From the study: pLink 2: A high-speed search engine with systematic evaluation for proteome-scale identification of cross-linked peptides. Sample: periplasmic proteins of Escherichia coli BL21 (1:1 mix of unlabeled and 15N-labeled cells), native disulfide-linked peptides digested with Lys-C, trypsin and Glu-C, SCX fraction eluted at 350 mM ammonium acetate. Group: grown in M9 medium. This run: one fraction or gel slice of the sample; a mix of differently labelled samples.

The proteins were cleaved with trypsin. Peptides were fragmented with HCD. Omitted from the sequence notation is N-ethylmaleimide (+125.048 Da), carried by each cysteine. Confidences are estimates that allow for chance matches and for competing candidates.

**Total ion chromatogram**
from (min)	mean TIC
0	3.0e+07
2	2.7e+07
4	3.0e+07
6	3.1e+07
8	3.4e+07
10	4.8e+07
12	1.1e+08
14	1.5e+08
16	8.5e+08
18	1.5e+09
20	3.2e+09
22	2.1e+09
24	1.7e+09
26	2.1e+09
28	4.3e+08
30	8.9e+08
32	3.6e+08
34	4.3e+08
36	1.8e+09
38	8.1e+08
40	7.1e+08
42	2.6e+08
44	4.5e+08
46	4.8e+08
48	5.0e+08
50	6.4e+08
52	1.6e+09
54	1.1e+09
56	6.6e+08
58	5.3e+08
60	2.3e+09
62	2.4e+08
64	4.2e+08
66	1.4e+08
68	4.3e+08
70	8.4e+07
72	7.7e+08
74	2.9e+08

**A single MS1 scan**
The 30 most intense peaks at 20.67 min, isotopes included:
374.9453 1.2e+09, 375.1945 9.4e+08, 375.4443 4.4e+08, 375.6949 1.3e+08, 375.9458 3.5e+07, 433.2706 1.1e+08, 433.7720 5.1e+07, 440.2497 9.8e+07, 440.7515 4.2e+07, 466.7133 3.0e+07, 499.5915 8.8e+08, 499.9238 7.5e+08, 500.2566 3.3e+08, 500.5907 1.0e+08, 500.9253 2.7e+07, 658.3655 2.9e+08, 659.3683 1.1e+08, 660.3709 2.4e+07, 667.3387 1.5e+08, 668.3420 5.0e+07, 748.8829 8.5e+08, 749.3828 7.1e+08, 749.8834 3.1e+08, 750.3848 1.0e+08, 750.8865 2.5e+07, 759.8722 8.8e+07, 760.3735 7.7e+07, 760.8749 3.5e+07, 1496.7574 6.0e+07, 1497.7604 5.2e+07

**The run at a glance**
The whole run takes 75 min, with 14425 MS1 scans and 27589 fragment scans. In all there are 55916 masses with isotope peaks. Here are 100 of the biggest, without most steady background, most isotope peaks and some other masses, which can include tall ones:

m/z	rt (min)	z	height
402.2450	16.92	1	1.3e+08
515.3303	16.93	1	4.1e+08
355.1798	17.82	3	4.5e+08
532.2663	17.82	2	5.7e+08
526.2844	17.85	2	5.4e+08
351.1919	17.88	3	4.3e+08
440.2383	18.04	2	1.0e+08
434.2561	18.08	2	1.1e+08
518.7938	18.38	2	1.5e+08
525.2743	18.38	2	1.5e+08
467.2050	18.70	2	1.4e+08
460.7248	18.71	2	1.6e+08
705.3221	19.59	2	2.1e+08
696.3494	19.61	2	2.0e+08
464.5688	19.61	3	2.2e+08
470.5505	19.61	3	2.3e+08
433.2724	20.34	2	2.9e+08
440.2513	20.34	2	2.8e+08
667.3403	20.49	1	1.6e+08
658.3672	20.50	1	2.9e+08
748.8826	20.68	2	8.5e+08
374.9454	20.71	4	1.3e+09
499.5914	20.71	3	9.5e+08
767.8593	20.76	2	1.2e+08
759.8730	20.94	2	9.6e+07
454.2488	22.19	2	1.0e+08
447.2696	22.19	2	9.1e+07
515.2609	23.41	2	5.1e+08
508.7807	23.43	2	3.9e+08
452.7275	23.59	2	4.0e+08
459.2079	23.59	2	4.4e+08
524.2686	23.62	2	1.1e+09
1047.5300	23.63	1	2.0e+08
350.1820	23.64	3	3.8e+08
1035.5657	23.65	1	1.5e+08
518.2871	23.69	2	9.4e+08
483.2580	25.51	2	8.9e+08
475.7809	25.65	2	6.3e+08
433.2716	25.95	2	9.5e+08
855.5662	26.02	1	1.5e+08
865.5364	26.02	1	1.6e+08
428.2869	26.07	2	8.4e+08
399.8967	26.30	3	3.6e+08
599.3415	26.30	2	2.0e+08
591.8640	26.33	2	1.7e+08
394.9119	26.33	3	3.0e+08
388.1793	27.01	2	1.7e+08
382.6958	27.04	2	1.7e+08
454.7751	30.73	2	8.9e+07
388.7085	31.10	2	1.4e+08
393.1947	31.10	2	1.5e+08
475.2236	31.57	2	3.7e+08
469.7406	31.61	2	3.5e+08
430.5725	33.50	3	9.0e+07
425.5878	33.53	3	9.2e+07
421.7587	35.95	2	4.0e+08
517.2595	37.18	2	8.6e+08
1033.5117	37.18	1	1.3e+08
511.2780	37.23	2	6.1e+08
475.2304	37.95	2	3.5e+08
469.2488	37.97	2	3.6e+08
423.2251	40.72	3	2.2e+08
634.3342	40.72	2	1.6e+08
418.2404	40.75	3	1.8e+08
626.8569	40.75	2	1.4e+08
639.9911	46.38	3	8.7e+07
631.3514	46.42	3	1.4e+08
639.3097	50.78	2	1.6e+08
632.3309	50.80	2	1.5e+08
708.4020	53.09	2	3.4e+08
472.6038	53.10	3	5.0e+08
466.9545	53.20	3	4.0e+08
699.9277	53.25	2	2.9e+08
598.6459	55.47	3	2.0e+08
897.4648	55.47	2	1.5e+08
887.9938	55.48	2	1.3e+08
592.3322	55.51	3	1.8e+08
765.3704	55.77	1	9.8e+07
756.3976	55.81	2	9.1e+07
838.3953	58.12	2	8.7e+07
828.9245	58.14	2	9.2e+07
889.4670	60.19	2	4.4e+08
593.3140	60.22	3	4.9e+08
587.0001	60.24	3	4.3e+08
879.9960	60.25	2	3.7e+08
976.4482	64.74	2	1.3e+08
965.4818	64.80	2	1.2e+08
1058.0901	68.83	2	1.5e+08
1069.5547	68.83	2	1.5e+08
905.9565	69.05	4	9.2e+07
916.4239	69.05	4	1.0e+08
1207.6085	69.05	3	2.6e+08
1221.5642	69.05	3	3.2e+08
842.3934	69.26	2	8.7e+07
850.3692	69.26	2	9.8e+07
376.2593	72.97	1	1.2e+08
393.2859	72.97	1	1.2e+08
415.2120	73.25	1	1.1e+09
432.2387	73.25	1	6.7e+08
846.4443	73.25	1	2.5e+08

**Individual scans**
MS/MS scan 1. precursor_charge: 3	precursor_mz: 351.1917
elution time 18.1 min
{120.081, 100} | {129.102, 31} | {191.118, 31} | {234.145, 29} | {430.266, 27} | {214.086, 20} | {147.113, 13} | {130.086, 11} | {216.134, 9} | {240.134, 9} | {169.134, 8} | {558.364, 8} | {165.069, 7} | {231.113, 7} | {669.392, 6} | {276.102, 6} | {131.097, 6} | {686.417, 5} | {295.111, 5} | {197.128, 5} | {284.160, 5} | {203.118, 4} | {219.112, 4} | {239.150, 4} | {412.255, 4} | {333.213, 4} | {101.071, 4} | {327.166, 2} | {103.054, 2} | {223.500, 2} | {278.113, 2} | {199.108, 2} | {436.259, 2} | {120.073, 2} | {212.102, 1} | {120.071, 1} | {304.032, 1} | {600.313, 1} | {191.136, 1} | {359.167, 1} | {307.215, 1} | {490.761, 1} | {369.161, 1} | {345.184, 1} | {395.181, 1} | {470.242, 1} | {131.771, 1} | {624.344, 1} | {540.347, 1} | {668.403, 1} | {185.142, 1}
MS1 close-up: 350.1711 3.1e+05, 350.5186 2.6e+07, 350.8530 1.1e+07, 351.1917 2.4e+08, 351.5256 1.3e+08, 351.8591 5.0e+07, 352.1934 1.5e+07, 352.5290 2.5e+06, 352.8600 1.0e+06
Ions assigned:
  147.113 y1 +K
  234.145 y2 +S
  333.213 y3 +V
  430.266 y4 +P
  558.364 y5 +K
  686.417 y6 +Q
  490.761 y8 2+ +FM(+15.99)
  219.112 b2 +AF
  129.102 y1-H2O
  130.086 y1-NH3
  216.134 y2-H2O
  412.255 y4-H2O
  540.347 y5-H2O
  668.403 y6-H2O
  669.392 y6-NH3
  191.118 a2
  169.134 int. PV-CO
  197.128 int. PV
  276.102 int. M(+15.99)Q
  284.160 int. PVS
  295.111 int. FM(+15.99)
  101.071 immonium Q
  120.081 immonium F
Proposed sequence: AFM(+15.99)QKPVSK
Match confidence: 0.99

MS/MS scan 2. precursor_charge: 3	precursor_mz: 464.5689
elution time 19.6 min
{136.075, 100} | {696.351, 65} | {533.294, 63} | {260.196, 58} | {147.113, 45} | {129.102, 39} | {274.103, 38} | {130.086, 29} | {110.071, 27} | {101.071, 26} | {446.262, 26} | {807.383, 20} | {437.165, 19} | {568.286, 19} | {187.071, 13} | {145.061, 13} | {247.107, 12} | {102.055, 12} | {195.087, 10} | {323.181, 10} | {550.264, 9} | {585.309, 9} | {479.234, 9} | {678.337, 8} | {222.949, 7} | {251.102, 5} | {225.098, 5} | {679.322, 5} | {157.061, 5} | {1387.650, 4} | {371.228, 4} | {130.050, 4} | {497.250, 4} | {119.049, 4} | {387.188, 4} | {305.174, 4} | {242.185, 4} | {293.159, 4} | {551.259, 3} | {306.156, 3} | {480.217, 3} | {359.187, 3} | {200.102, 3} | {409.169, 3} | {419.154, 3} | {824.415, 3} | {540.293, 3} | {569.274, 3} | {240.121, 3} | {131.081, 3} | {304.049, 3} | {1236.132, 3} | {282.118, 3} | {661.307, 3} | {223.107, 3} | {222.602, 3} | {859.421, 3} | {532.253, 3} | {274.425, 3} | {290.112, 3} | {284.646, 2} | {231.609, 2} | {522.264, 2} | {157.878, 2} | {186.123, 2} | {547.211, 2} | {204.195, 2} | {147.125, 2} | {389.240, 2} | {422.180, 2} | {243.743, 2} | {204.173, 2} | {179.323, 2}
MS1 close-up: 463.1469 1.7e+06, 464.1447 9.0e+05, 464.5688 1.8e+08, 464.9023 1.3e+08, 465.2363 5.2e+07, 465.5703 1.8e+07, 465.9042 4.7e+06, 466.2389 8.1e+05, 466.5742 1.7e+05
Ions assigned:
  147.113 y1 +K
  260.196 y2 +I
  389.240 y3 +E
  446.262 y4 +G
  533.294 y5 +S
  824.415 y7 +QY
  186.123 b2 +KG
  323.181 b3 +H
  497.250 b5 +SS
  568.286 b6 +A
  284.646 b6 2+
  696.351 b7 +Q
  859.421 b8 +Y
  129.102 y1-H2O
  130.086 y1-NH3
  242.185 y2-H2O
  371.228 y3-H2O
  807.383 y7-NH3
  305.174 b3-H2O
  306.156 b3-NH3
  479.234 b5-H2O
  480.217 b5-NH3
  240.121 b5-H2O 2+
  551.259 b6-NH3
  678.337 b7-H2O
  679.322 b7-NH3
  540.293 a6
  145.061 int. SG
  187.071 int. GE
  195.087 int. GH
  200.102 int. AQ
  223.107 int. YS-CO
  225.098 int. HS
  251.102 int. YS
  274.103 int. SGE
  282.118 int. GHS
  387.188 int. SGEI
  437.165 int. YSGE
  101.071 immonium Q
  102.055 immonium E
  110.071 immonium H
  136.075 immonium Y
Proposed sequence: KGHSSAQYSGEIK
Match confidence: 0.99

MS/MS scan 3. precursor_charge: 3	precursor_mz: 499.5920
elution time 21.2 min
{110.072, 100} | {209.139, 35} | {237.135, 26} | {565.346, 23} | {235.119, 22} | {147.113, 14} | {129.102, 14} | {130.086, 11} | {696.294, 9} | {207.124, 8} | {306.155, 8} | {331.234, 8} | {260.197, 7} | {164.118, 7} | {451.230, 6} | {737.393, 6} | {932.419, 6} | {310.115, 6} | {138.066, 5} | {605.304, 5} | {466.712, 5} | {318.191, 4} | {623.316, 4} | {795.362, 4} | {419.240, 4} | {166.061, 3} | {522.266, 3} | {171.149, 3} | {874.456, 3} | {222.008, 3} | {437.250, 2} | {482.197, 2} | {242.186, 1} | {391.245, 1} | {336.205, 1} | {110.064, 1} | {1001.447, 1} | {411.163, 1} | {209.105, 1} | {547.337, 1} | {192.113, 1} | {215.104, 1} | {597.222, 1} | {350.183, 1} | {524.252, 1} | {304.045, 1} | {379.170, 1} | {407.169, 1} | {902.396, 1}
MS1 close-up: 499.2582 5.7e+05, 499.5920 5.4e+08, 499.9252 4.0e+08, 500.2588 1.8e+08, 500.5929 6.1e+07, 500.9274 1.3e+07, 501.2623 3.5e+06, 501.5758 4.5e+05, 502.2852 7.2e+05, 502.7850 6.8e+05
Ions assigned:
  147.113 y1 +K
  260.197 y2 +L
  331.234 y3 +A
  565.346 y5 +PH
  737.393 y7 +GD
  874.456 y8 +H
  237.135 b2 +HV
  336.205 b3 +V
  451.230 b4 +D
  522.266 b5 +A
  623.316 b6 +T
  932.419 b9 +HGD
  466.712 b9 2+
  129.102 y1-H2O
  130.086 y1-NH3
  242.186 y2-H2O
  110.064 b2-H2O 2+
  318.191 b3-H2O
  605.304 b6-H2O
  209.139 a2
  207.124 int. PH-CO
  209.105 int. HA
  215.104 int. VD
  235.119 int. PH
  306.155 int. PHA
  310.115 int. HGD
  407.169 int. HGDP
  411.163 int. THGD
  419.240 int. PHAL
  110.072 immonium H
Proposed sequence: HVVDATHGDPHALK
Match confidence: 0.99

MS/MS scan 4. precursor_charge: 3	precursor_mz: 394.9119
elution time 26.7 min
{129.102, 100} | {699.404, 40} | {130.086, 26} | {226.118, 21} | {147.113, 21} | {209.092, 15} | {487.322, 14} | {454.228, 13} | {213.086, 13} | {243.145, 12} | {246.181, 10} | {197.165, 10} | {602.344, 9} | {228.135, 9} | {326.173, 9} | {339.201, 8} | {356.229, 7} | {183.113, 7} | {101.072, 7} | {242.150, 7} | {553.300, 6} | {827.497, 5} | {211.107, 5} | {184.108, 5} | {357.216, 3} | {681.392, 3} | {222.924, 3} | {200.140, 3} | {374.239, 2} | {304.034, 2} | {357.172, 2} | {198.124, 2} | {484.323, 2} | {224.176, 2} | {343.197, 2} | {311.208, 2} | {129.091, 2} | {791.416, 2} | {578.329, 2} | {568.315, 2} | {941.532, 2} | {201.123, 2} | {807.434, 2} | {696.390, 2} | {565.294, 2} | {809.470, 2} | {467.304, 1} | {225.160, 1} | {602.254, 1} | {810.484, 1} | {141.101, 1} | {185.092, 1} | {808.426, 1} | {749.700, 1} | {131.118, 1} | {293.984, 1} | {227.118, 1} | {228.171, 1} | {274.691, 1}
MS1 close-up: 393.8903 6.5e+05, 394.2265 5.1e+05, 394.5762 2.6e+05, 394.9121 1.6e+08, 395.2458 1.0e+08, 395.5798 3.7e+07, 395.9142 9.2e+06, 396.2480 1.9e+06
Ions assigned:
  147.113 y1 +K
  246.181 y2 +V
  374.239 y3 +Q
  487.322 y4 +L
  602.344 y5 +D
  699.404 y6 +P
  827.497 y7 +K
  941.532 y8 +N
  356.229 b3 +KLN
  484.323 b4 +K
  129.102 y1-H2O
  130.086 y1-NH3
  228.171 y2-H2O
  357.216 y3-NH3
  681.392 y6-H2O
  224.176 b2-H2O
  225.160 b2-NH3
  339.201 b3-NH3
  467.304 b4-NH3
  454.228 int. PDLQ
  553.300 int. PDLQV
  101.072 immonium Q
Proposed sequence: KLNKPDLQVK
Match confidence: 0.99

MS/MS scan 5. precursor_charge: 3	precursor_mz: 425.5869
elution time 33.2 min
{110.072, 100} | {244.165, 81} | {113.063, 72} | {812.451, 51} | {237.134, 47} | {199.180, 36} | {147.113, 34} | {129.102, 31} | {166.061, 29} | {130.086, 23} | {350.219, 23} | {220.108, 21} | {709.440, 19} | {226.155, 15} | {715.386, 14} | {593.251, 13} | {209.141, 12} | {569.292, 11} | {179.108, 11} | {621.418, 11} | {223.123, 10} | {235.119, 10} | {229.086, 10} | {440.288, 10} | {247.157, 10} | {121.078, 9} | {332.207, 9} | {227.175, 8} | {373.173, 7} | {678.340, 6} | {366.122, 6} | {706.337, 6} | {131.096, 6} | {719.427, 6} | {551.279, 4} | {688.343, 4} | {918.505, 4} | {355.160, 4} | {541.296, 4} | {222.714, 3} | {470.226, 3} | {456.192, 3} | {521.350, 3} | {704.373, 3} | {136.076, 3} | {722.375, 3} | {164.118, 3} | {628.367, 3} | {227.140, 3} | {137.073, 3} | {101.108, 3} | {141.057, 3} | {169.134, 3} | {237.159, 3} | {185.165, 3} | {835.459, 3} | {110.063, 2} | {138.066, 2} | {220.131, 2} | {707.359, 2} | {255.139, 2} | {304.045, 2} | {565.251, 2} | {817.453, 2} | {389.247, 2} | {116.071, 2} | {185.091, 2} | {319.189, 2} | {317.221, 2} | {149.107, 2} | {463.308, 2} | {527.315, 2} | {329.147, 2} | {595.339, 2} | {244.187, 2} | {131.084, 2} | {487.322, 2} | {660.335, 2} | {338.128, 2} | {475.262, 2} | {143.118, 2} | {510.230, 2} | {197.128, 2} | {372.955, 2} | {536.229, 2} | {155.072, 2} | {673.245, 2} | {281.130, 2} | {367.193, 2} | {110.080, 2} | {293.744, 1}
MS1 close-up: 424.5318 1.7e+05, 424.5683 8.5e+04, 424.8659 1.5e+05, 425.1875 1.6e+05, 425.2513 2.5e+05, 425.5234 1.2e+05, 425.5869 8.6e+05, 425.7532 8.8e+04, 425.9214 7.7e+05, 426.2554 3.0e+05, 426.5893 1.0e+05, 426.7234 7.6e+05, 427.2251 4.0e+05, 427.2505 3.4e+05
Ions assigned:
  147.113 y1 +K
  244.165 y2 +P
  440.288 y4 +PV
  527.315 y5 +S
  628.367 y6 +T
  715.386 y7 +S
  812.451 y8 +P
  475.262 y9 2+ +H
  227.175 b2 +LL
  463.308 b4 +VH
  835.459 b8
  129.102 y1-H2O
  130.086 y1-NH3
  226.155 y2-H2O
  227.140 y2-NH3
  817.453 b8-H2O
  199.180 a2
  169.134 int. PV-CO
  185.091 int. PS
  197.128 int. PV
  209.141 int. VH-CO
  235.119 int. HP
  237.134 int. VH
  350.219 int. LVH
  373.173 int. PSTS
  470.226 int. PSTSP
  569.292 int. PSTSPV
  101.108 immonium K
  110.072 immonium H
Proposed sequence: LLVHPSTSPVPK
Match confidence: 0.99

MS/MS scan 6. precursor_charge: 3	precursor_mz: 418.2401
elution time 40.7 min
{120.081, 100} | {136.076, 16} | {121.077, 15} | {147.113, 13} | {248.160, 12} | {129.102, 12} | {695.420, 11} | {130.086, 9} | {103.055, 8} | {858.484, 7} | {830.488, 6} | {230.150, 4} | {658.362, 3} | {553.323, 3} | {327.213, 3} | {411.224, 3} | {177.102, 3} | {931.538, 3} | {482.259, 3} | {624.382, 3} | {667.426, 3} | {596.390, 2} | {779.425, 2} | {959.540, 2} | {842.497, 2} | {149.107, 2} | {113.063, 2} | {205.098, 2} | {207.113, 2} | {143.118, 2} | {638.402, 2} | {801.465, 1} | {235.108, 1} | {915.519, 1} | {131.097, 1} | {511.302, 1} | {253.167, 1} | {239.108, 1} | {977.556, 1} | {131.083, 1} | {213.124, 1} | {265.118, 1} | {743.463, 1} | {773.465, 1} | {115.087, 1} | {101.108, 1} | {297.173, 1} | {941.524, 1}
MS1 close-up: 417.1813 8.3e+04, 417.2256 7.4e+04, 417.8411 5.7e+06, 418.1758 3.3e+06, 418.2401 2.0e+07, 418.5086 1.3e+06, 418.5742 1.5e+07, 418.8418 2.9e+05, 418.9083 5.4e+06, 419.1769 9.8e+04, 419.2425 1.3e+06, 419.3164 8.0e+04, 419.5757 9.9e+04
Ions assigned:
  147.113 y1 +K
  248.160 y2 +T
  411.224 y3 +Y
  482.259 y4 +A
  779.425 y7 +PSI
  553.323 y10 2+ +GLR
  205.098 b2 +FG
  658.362 b6
  842.497 b8 +IA
  129.102 y1-H2O
  130.086 y1-NH3
  230.150 y2-H2O
  177.102 a2
  207.113 int. AY-CO
  235.108 int. AY
  265.118 int. YT
  327.213 int. GLR
  101.108 immonium K
  120.081 immonium F
  136.076 immonium Y
Proposed sequence: FGLRPSIAYTK
Match confidence: 0.99

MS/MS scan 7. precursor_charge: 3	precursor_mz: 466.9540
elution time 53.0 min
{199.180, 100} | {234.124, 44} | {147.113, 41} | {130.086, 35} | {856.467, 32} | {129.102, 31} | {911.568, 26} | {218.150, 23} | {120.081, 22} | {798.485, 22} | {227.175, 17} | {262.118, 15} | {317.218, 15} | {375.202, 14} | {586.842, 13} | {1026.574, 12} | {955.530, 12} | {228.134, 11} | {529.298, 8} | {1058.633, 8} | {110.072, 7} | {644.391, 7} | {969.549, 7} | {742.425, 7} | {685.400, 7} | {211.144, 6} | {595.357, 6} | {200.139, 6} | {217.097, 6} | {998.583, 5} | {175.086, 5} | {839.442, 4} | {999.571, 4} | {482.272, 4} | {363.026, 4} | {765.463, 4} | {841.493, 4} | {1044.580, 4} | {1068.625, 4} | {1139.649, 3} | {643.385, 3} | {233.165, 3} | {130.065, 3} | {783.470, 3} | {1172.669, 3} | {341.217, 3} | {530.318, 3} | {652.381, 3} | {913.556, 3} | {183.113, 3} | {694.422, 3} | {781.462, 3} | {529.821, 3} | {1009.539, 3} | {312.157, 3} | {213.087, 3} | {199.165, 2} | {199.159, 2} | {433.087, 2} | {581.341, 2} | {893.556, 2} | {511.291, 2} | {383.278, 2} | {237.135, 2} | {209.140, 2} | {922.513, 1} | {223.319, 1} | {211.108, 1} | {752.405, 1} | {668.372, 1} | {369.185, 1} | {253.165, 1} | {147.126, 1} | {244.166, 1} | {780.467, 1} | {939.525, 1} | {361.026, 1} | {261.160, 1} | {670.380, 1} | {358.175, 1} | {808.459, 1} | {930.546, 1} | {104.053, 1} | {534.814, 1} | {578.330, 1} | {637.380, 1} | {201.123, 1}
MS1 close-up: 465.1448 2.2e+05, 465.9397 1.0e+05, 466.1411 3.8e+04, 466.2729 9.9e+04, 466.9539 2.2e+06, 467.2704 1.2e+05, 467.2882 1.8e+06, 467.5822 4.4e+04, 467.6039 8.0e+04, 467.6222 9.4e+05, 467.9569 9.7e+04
Ions assigned:
  147.113 y1 +K
  218.150 y2 +A
  317.218 y3 +V
  529.298 y5 +PD
  685.400 y6 +R
  798.485 y7 +L
  911.568 y8 +L
  1058.633 y9 +F
  529.821 y9 2+
  1172.669 y10 +N
  586.842 y10 2+
  643.385 y11 2+ +I
  227.175 b2 +LI
  341.217 b3 +N
  129.102 y1-H2O
  130.086 y1-NH3
  200.139 y2-H2O
  201.123 y2-NH3
  511.291 y5-H2O
  668.372 y6-NH3
  780.467 y7-H2O
  781.462 y7-NH3
  893.556 y8-H2O
  578.330 y10-NH3 2+
  199.180 a2
  213.087 int. PD
  228.134 int. IN
  233.165 int. FL-CO
  234.124 int. NF-CO
  261.160 int. FL
  262.118 int. NF
  312.157 int. PDV
  369.185 int. RPD
  375.202 int. INF
  383.278 int. LLR
  482.272 int. LRPD
  120.081 immonium F
  530.318 y9 2+ M+1
Proposed sequence: LINFLLRPDVAK
Match confidence: 0.99

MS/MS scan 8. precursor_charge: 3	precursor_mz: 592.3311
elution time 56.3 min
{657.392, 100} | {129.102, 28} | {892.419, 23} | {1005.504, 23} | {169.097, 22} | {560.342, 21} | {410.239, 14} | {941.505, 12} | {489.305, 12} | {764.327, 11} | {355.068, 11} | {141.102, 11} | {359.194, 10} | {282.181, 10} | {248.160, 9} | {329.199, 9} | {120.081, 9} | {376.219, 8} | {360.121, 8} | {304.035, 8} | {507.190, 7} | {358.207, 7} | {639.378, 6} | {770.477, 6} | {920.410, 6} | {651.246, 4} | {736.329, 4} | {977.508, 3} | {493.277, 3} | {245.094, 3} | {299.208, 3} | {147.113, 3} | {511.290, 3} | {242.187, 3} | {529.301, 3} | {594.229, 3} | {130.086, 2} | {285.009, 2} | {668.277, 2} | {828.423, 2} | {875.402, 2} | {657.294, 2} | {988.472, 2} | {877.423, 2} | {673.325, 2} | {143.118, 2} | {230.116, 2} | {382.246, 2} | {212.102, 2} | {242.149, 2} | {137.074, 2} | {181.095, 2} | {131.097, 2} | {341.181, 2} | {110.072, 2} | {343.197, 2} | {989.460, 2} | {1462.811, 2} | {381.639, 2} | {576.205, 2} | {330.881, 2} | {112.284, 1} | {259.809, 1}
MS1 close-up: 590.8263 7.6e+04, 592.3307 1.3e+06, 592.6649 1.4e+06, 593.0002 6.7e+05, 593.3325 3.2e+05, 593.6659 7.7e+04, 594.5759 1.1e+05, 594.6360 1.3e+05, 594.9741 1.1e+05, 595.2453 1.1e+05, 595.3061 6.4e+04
Ions assigned:
  147.113 y1 +K
  248.160 y2 +T
  376.219 y3 +Q
  489.305 y4 +L
  560.342 y5 +A
  657.392 y6 +P
  329.199 y6 2+
  770.477 y7 +I
  242.187 b2 +LK
  892.419 b8
  1005.504 b9 +I
  129.102 y1-H2O
  130.086 y1-NH3
  358.207 y3-H2O
  359.194 y3-NH3
  639.378 y6-H2O
  828.423 b8-CH4SO
  875.402 b8-NH3
  941.505 b9-CH4SO
  988.472 b9-NH3
  977.508 a9
  141.102 int. PA-CO
  169.097 int. PA
  212.102 int. QT-H2O
  230.116 int. QT
  242.149 int. LQ
  245.094 int. PM(+15.99)
  282.181 int. IPA
  343.197 int. LQT
  360.121 int. PM(+15.99)D
  410.239 int. PALQ
  507.190 int. PM(+15.99)DF
  511.290 int. PALQT
  651.246 int. PM(+15.99)DFSG
  120.081 immonium F
Proposed sequence: LKPM(+15.99)DFSGIIPALQTK
Match confidence: 0.99

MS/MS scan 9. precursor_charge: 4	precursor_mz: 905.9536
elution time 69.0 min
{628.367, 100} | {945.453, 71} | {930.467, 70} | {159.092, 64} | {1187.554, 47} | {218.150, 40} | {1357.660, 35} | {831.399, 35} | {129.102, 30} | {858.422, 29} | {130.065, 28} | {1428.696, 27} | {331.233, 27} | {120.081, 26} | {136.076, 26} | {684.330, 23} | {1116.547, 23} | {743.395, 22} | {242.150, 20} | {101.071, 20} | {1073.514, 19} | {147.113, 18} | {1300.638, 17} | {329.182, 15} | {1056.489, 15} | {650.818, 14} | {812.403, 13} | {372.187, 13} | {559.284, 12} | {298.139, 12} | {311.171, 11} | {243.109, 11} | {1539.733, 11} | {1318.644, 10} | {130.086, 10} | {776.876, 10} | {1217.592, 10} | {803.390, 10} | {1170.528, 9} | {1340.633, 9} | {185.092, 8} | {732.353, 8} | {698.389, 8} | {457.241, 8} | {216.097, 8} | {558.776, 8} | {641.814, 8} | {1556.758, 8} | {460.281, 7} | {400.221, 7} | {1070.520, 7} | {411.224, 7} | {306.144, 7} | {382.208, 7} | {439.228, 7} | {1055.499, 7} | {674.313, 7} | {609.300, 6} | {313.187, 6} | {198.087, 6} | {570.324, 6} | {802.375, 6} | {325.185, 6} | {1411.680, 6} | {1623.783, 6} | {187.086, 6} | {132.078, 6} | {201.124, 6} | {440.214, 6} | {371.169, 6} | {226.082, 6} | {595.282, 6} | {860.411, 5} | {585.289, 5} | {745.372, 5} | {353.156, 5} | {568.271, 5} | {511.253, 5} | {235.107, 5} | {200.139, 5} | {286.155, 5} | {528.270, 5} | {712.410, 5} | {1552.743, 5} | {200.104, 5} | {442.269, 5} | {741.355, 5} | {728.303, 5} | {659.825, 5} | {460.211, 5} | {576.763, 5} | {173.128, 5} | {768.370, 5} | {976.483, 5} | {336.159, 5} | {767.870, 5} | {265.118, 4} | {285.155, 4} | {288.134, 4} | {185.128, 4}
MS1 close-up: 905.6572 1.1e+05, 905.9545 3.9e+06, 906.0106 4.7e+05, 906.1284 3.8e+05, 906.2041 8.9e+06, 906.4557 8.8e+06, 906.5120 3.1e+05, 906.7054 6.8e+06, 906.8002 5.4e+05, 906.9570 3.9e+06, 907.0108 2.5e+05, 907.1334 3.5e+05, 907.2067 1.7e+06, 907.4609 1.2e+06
Ions assigned:
  147.113 y1 +K
  218.150 y2 +A
  331.233 y3 +I
  460.281 y4 +E
  628.367 y6 +PA
  743.395 y7 +D
  858.422 y8 +D
  945.453 y9 +S
  1073.514 y10 +Q
  1187.554 y11 +N
  1300.638 y12 +L
  650.818 y12 2+
  1357.660 y13 +G
  1428.696 y14 +A
  1556.758 y15 +Q
  372.187 b3 +KQD
  684.330 b7
  831.399 b8 +F
  930.467 b9 +V
  1116.547 b10 +W
  558.776 b10 2+
  1217.592 b11 +T
  609.300 b11 2+
  1318.644 b12 +T
  659.825 b12 2+
  741.355 b13 2+ +Y
  1552.743 b14 +A
  776.876 b14 2+
  1623.783 b15 +A
  976.483 b18 2+ +LQS
  129.102 y1-H2O
  130.086 y1-NH3
  200.139 y2-H2O
  201.124 y2-NH3
  442.269 y4-H2O
  1055.499 y10-H2O
  1056.489 y10-NH3
  1170.528 y11-NH3
  641.814 y12-H2O 2+
  1340.633 y13-NH3
  1411.680 y14-NH3
  1539.733 y15-NH3
  120.081 b2-H2O 2+
  595.282 b6-H2O
  732.353 b13-H2O 2+
  767.870 b14-H2O 2+
  768.370 b14-NH3 2+
  803.390 b15-H2O 2+
  185.092 int. PS
  185.128 int. AL
  198.087 int. QS-H2O
  200.104 int. QA
  216.097 int. QS
  235.107 int. YA
  242.150 int. LQ
  243.109 int. NQ
  265.118 int. TY
  285.155 int. GLN
  286.155 int. VW
  288.134 int. WT
  298.139 int. PAE
  306.144 int. YAA
  311.171 int. LQS-H2O
  313.187 int. ALQ
  329.182 int. LQS
  400.221 int. ALQS
  411.224 int. PAEI
  457.241 int. QSLQ
  559.284 int. PSGAFV
  101.071 immonium Q
  136.076 immonium Y
  159.092 immonium W
Proposed sequence: KQDPSGAFVWTTYAALQSLQAGLNQSDDPAEIAK
Match confidence: 0.99

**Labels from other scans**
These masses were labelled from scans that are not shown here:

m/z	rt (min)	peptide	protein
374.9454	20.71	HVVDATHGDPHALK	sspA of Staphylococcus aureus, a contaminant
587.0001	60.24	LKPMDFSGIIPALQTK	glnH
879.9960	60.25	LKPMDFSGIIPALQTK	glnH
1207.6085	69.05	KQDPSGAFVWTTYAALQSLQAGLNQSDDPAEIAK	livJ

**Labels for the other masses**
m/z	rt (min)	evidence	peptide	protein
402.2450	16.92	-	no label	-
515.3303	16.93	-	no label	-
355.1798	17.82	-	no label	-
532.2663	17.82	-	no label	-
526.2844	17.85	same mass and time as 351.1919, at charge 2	AFM(+15.99)QKPVSK	znuA
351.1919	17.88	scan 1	AFM(+15.99)QKPVSK	znuA
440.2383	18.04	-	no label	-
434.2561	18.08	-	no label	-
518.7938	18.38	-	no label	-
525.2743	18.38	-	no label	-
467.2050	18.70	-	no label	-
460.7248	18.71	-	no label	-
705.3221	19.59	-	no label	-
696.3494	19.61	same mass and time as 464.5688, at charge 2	KGHSSAQYSGEIK	pliG
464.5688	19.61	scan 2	KGHSSAQYSGEIK	pliG
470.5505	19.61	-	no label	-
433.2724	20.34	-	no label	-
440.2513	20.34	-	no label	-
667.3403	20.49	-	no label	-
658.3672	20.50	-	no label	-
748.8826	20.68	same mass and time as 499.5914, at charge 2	HVVDATHGDPHALK	sspA of Staphylococcus aureus, a contaminant
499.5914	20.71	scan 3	HVVDATHGDPHALK	sspA of Staphylococcus aureus, a contaminant
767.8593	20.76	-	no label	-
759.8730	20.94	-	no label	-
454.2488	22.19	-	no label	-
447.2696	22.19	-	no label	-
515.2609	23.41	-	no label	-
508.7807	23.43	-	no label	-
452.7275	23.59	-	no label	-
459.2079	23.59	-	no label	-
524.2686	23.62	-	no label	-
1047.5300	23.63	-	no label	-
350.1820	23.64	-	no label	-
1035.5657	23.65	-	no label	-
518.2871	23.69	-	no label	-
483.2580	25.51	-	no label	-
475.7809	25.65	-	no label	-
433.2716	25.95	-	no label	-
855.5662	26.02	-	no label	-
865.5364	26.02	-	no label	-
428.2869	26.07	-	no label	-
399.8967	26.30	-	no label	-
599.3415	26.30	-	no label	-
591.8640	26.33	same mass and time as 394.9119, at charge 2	KLNKPDLQVK	gltI
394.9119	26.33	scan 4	KLNKPDLQVK	gltI
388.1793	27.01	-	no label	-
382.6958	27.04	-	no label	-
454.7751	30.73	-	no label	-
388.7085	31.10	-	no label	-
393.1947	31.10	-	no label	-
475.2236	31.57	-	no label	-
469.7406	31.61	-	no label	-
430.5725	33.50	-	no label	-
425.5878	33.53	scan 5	LLVHPSTSPVPK	oppA
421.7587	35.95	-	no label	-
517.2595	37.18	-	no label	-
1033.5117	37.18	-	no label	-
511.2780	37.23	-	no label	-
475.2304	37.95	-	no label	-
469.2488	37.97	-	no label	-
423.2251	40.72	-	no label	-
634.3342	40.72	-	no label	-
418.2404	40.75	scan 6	FGLRPSIAYTK	ompF
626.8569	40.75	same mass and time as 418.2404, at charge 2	FGLRPSIAYTK	ompF
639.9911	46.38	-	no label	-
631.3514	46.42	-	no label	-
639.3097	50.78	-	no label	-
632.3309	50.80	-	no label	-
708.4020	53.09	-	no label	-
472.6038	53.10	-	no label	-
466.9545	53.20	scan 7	LINFLLRPDVAK	potD
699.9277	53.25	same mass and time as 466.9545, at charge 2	LINFLLRPDVAK	potD
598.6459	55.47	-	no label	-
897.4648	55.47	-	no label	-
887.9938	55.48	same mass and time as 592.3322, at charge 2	LKPM(+15.99)DFSGIIPALQTK	glnH
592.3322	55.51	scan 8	LKPM(+15.99)DFSGIIPALQTK	glnH
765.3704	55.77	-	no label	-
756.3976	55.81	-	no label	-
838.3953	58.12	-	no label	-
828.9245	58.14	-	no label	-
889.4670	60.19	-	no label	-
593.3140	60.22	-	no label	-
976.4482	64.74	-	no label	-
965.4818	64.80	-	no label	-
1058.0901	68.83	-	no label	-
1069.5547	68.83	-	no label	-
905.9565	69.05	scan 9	KQDPSGAFVWTTYAALQSLQAGLNQSDDPAEIAK	livJ
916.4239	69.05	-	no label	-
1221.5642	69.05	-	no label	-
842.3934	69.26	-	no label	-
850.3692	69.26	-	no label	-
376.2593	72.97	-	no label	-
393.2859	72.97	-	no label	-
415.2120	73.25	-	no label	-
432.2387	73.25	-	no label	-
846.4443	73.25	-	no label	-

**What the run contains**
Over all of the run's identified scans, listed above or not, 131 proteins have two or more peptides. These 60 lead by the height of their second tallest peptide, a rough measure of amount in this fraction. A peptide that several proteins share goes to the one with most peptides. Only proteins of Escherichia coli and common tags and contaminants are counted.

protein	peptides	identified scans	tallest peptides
Dipeptide-binding protein (dppA, P23847)	20	147	6.5e+07 6.1e+07 3.5e+07
High-affinity zinc uptake system protein ZnuA (znuA, P39172)	4	201	4.3e+08 5.9e+07 1.7e+07
Iron uptake system component EfeO (efeO, P0AB24)	6	23	8.3e+07 3.7e+07 6.0e+06
Glutamate/aspartate import solute-binding protein (gltI, P37902)	9	157	3.0e+08 3.6e+07 8.1e+06
Leu/Ile/Val-binding protein (livJ, P0AD98)	18	267	2.6e+08 3.3e+07 2.2e+07
Periplasmic oligopeptide-binding protein OppA (oppA, P23843)	9	97	9.2e+07 2.6e+07 2.6e+07
Large ribosomal subunit protein uL2 (rplB, P60424)	3	25	2.6e+07 1.8e+07 9.9e+05
Intermembrane phospholipid transport system binding protein MlaC (mlaC, P0ADV7)	15	83	2.6e+07 1.7e+07 8.5e+06
Outer membrane porin F (ompF, P02931)	7	31	1.8e+08 1.7e+07 7.8e+06
Glycine betaine/proline betaine-binding periplasmic protein (proX, P0AFM3)	6	62	1.5e+07 1.3e+07 2.0e+06
Leucine-specific-binding protein (livK, P04816)	6	24	1.4e+07 1.3e+07 1.1e+07
Peptidyl-prolyl cis-trans isomerase A (ppiA, P0AFL5)	12	108	1.3e+07 1.0e+07 8.7e+06
Inhibitor of g-type lysozyme (pliG, P76002)	6	35	2.2e+08 9.1e+06 3.5e+06
Histidine-binding periplasmic protein (hisJ, P0AEU2)	3	16	1.3e+07 8.5e+06 1.6e+06
Lysine/arginine/ornithine-binding periplasmic protein (argT, P09551)	5	51	3.8e+07 8.0e+06 6.1e+06
Probable L,D-transpeptidase YbiS (ybiS, P0AAY0)	4	21	7.5e+06 7.4e+06 2.5e+06
L-cystine-binding protein TcyJ (tcyJ, P0AEM9)	12	98	8.9e+06 6.5e+06 5.8e+06
Thiosulfate-binding protein (cysP, P16700)	4	43	6.1e+07 5.6e+06 1.9e+06
5-hydroxyisourate hydrolase (hiuH, Q8XB75)	5	157	2.3e+07 5.5e+06 1.5e+06
Succinate--CoA ligase [ADP-forming] subunit alpha (sucD, P0AGF1)	3	38	2.0e+07 5.4e+06 4.0e+06
Glutamine-binding periplasmic protein (glnH, P0AEQ5)	4	108	4.3e+08 4.7e+06 2.1e+06
2,3-bisphosphoglycerate-dependent phosphoglycerate mutase (gpmA, P62709)	3	20	2.7e+07 4.4e+06 1.6e+06
Thiosulfate sulfurtransferase YnjE (ynjE, P78067)	4	15	1.5e+07 4.2e+06 2.8e+06
Glutamyl endopeptidase (sspA, P0C1U8, Staphylococcus aureus), a common contaminant	9	902	1.3e+09 4.1e+06 4.0e+06
Periplasmic murein peptide-binding protein MppA (mppA, P77348)	3	12	5.0e+06 3.9e+06 4.4e+05
Protein YceI (yceI, P0A8X3)	5	24	1.9e+07 3.7e+06 3.0e+06
5-methyltetrahydropteroyltriglutamate--homocysteine methyltransferase (metE, Q8X8L5)	5	29	1.1e+07 3.5e+06 3.2e+06
Probable zinc protease PqqL (pqqL, P31828)	5	19	4.8e+06 3.3e+06 2.1e+06
Fructose-bisphosphate aldolase class 2 (fbaA, P0AB72)	5	39	1.0e+07 3.0e+06 8.8e+05
Chaperone SurA (surA, P0ABZ8)	3	26	3.6e+06 3.0e+06 1.9e+05
Cation efflux system protein CusF (cusF, Q8XBY2)	2	10	7.3e+06 3.0e+06
3-phosphoshikimate 1-carboxyvinyltransferase (aroA, P0A6D4)	4	16	3.4e+06 2.7e+06 8.2e+05
Spermidine/putrescine-binding periplasmic protein (potD, P0AFK9)	3	28	4.0e+08 2.6e+06 3.1e+05
Uncharacterized protein YncE (yncE, Q8X9X2)	5	23	2.5e+06 2.5e+06 7.7e+05
Elongation factor Tu (tufA, P0A6N3)	7	29	8.0e+06 2.3e+06 1.1e+06
Elongation factor G (fusA, P0A6N0)	4	12	1.2e+07 2.3e+06 1.0e+06
Nucleoside diphosphate kinase (ndk, P0A764)	2	7	8.0e+06 2.3e+06
DNA-directed RNA polymerase subunit beta' (rpoC, P0A8T8)	3	7	4.9e+06 2.2e+06 2.8e+05
Trypsin (P00761, Sus scrofa), a common contaminant	2	11	2.7e+07 2.0e+06
Tryptophan synthase alpha chain (trpA, Q8X7B5)	2	5	4.8e+06 2.0e+06
Phosphoenolpyruvate carboxykinase (ATP) (pckA, Q8X733)	3	24	3.4e+06 1.9e+06 8.0e+05
Asparagine--tRNA ligase (asnS, P58694)	2	5	6.4e+07 1.9e+06
Bifunctional aldehyde-alcohol dehydrogenase AdhE (adhE, P0A9Q8)	2	8	4.3e+06 1.8e+06
Tryptophan synthase beta chain (trpB, Q8X7B6)	5	14	2.2e+06 1.7e+06 5.5e+05
Phosphoglycerate kinase (pgk, Q8XD03)	2	11	2.4e+06 1.7e+06
Uncharacterized sulfatase YdeN (ydeN, P77318)	2	5	6.4e+06 1.7e+06
Glutathione-binding protein GsiB (gsiB, Q8X6V9)	11	56	1.9e+06 1.6e+06 1.6e+06
Glycerophosphodiester phosphodiesterase, periplasmic (glpQ, P09394)	2	4	6.1e+06 1.6e+06
Phosphoribosylformylglycinamidine synthase (purL, Q8XA46)	4	23	1.7e+06 1.5e+06 8.2e+05
Thiamine-binding periplasmic protein (thiB, P31550)	6	22	2.6e+06 1.5e+06 1.1e+06
D-3-phosphoglycerate dehydrogenase (serA, P0A9T2)	2	13	4.9e+06 1.5e+06
Sulfate-binding protein (sbp, P0AG78)	3	12	2.9e+07 1.5e+06 2.9e+05
2-oxoglutarate dehydrogenase E1 component (sucA, P0AFG5)	4	20	5.6e+06 1.4e+06 1.1e+06
S-adenosylmethionine synthase (metK, P0A819)	2	11	1.9e+06 1.4e+06
Small ribosomal subunit protein uS13 (rpsM, P0A7T1)	2	5	4.1e+06 1.4e+06
GTP cyclohydrolase 1 (folE, P0A6T7)	3	11	1.4e+06 1.3e+06 4.9e+05
Small ribosomal subunit protein uS19 (rpsS, P0A7U5)	2	11	1.4e+06 1.3e+06
Protein YhjJ (yhjJ, P37648)	3	10	2.6e+06 1.3e+06 8.9e+05
Tol-Pal system protein TolB (tolB, P0A857)	5	22	4.9e+06 1.2e+06 1.1e+06
Ribose import binding protein RbsB (rbsB, P02925)	5	21	2.7e+06 1.2e+06 1.1e+06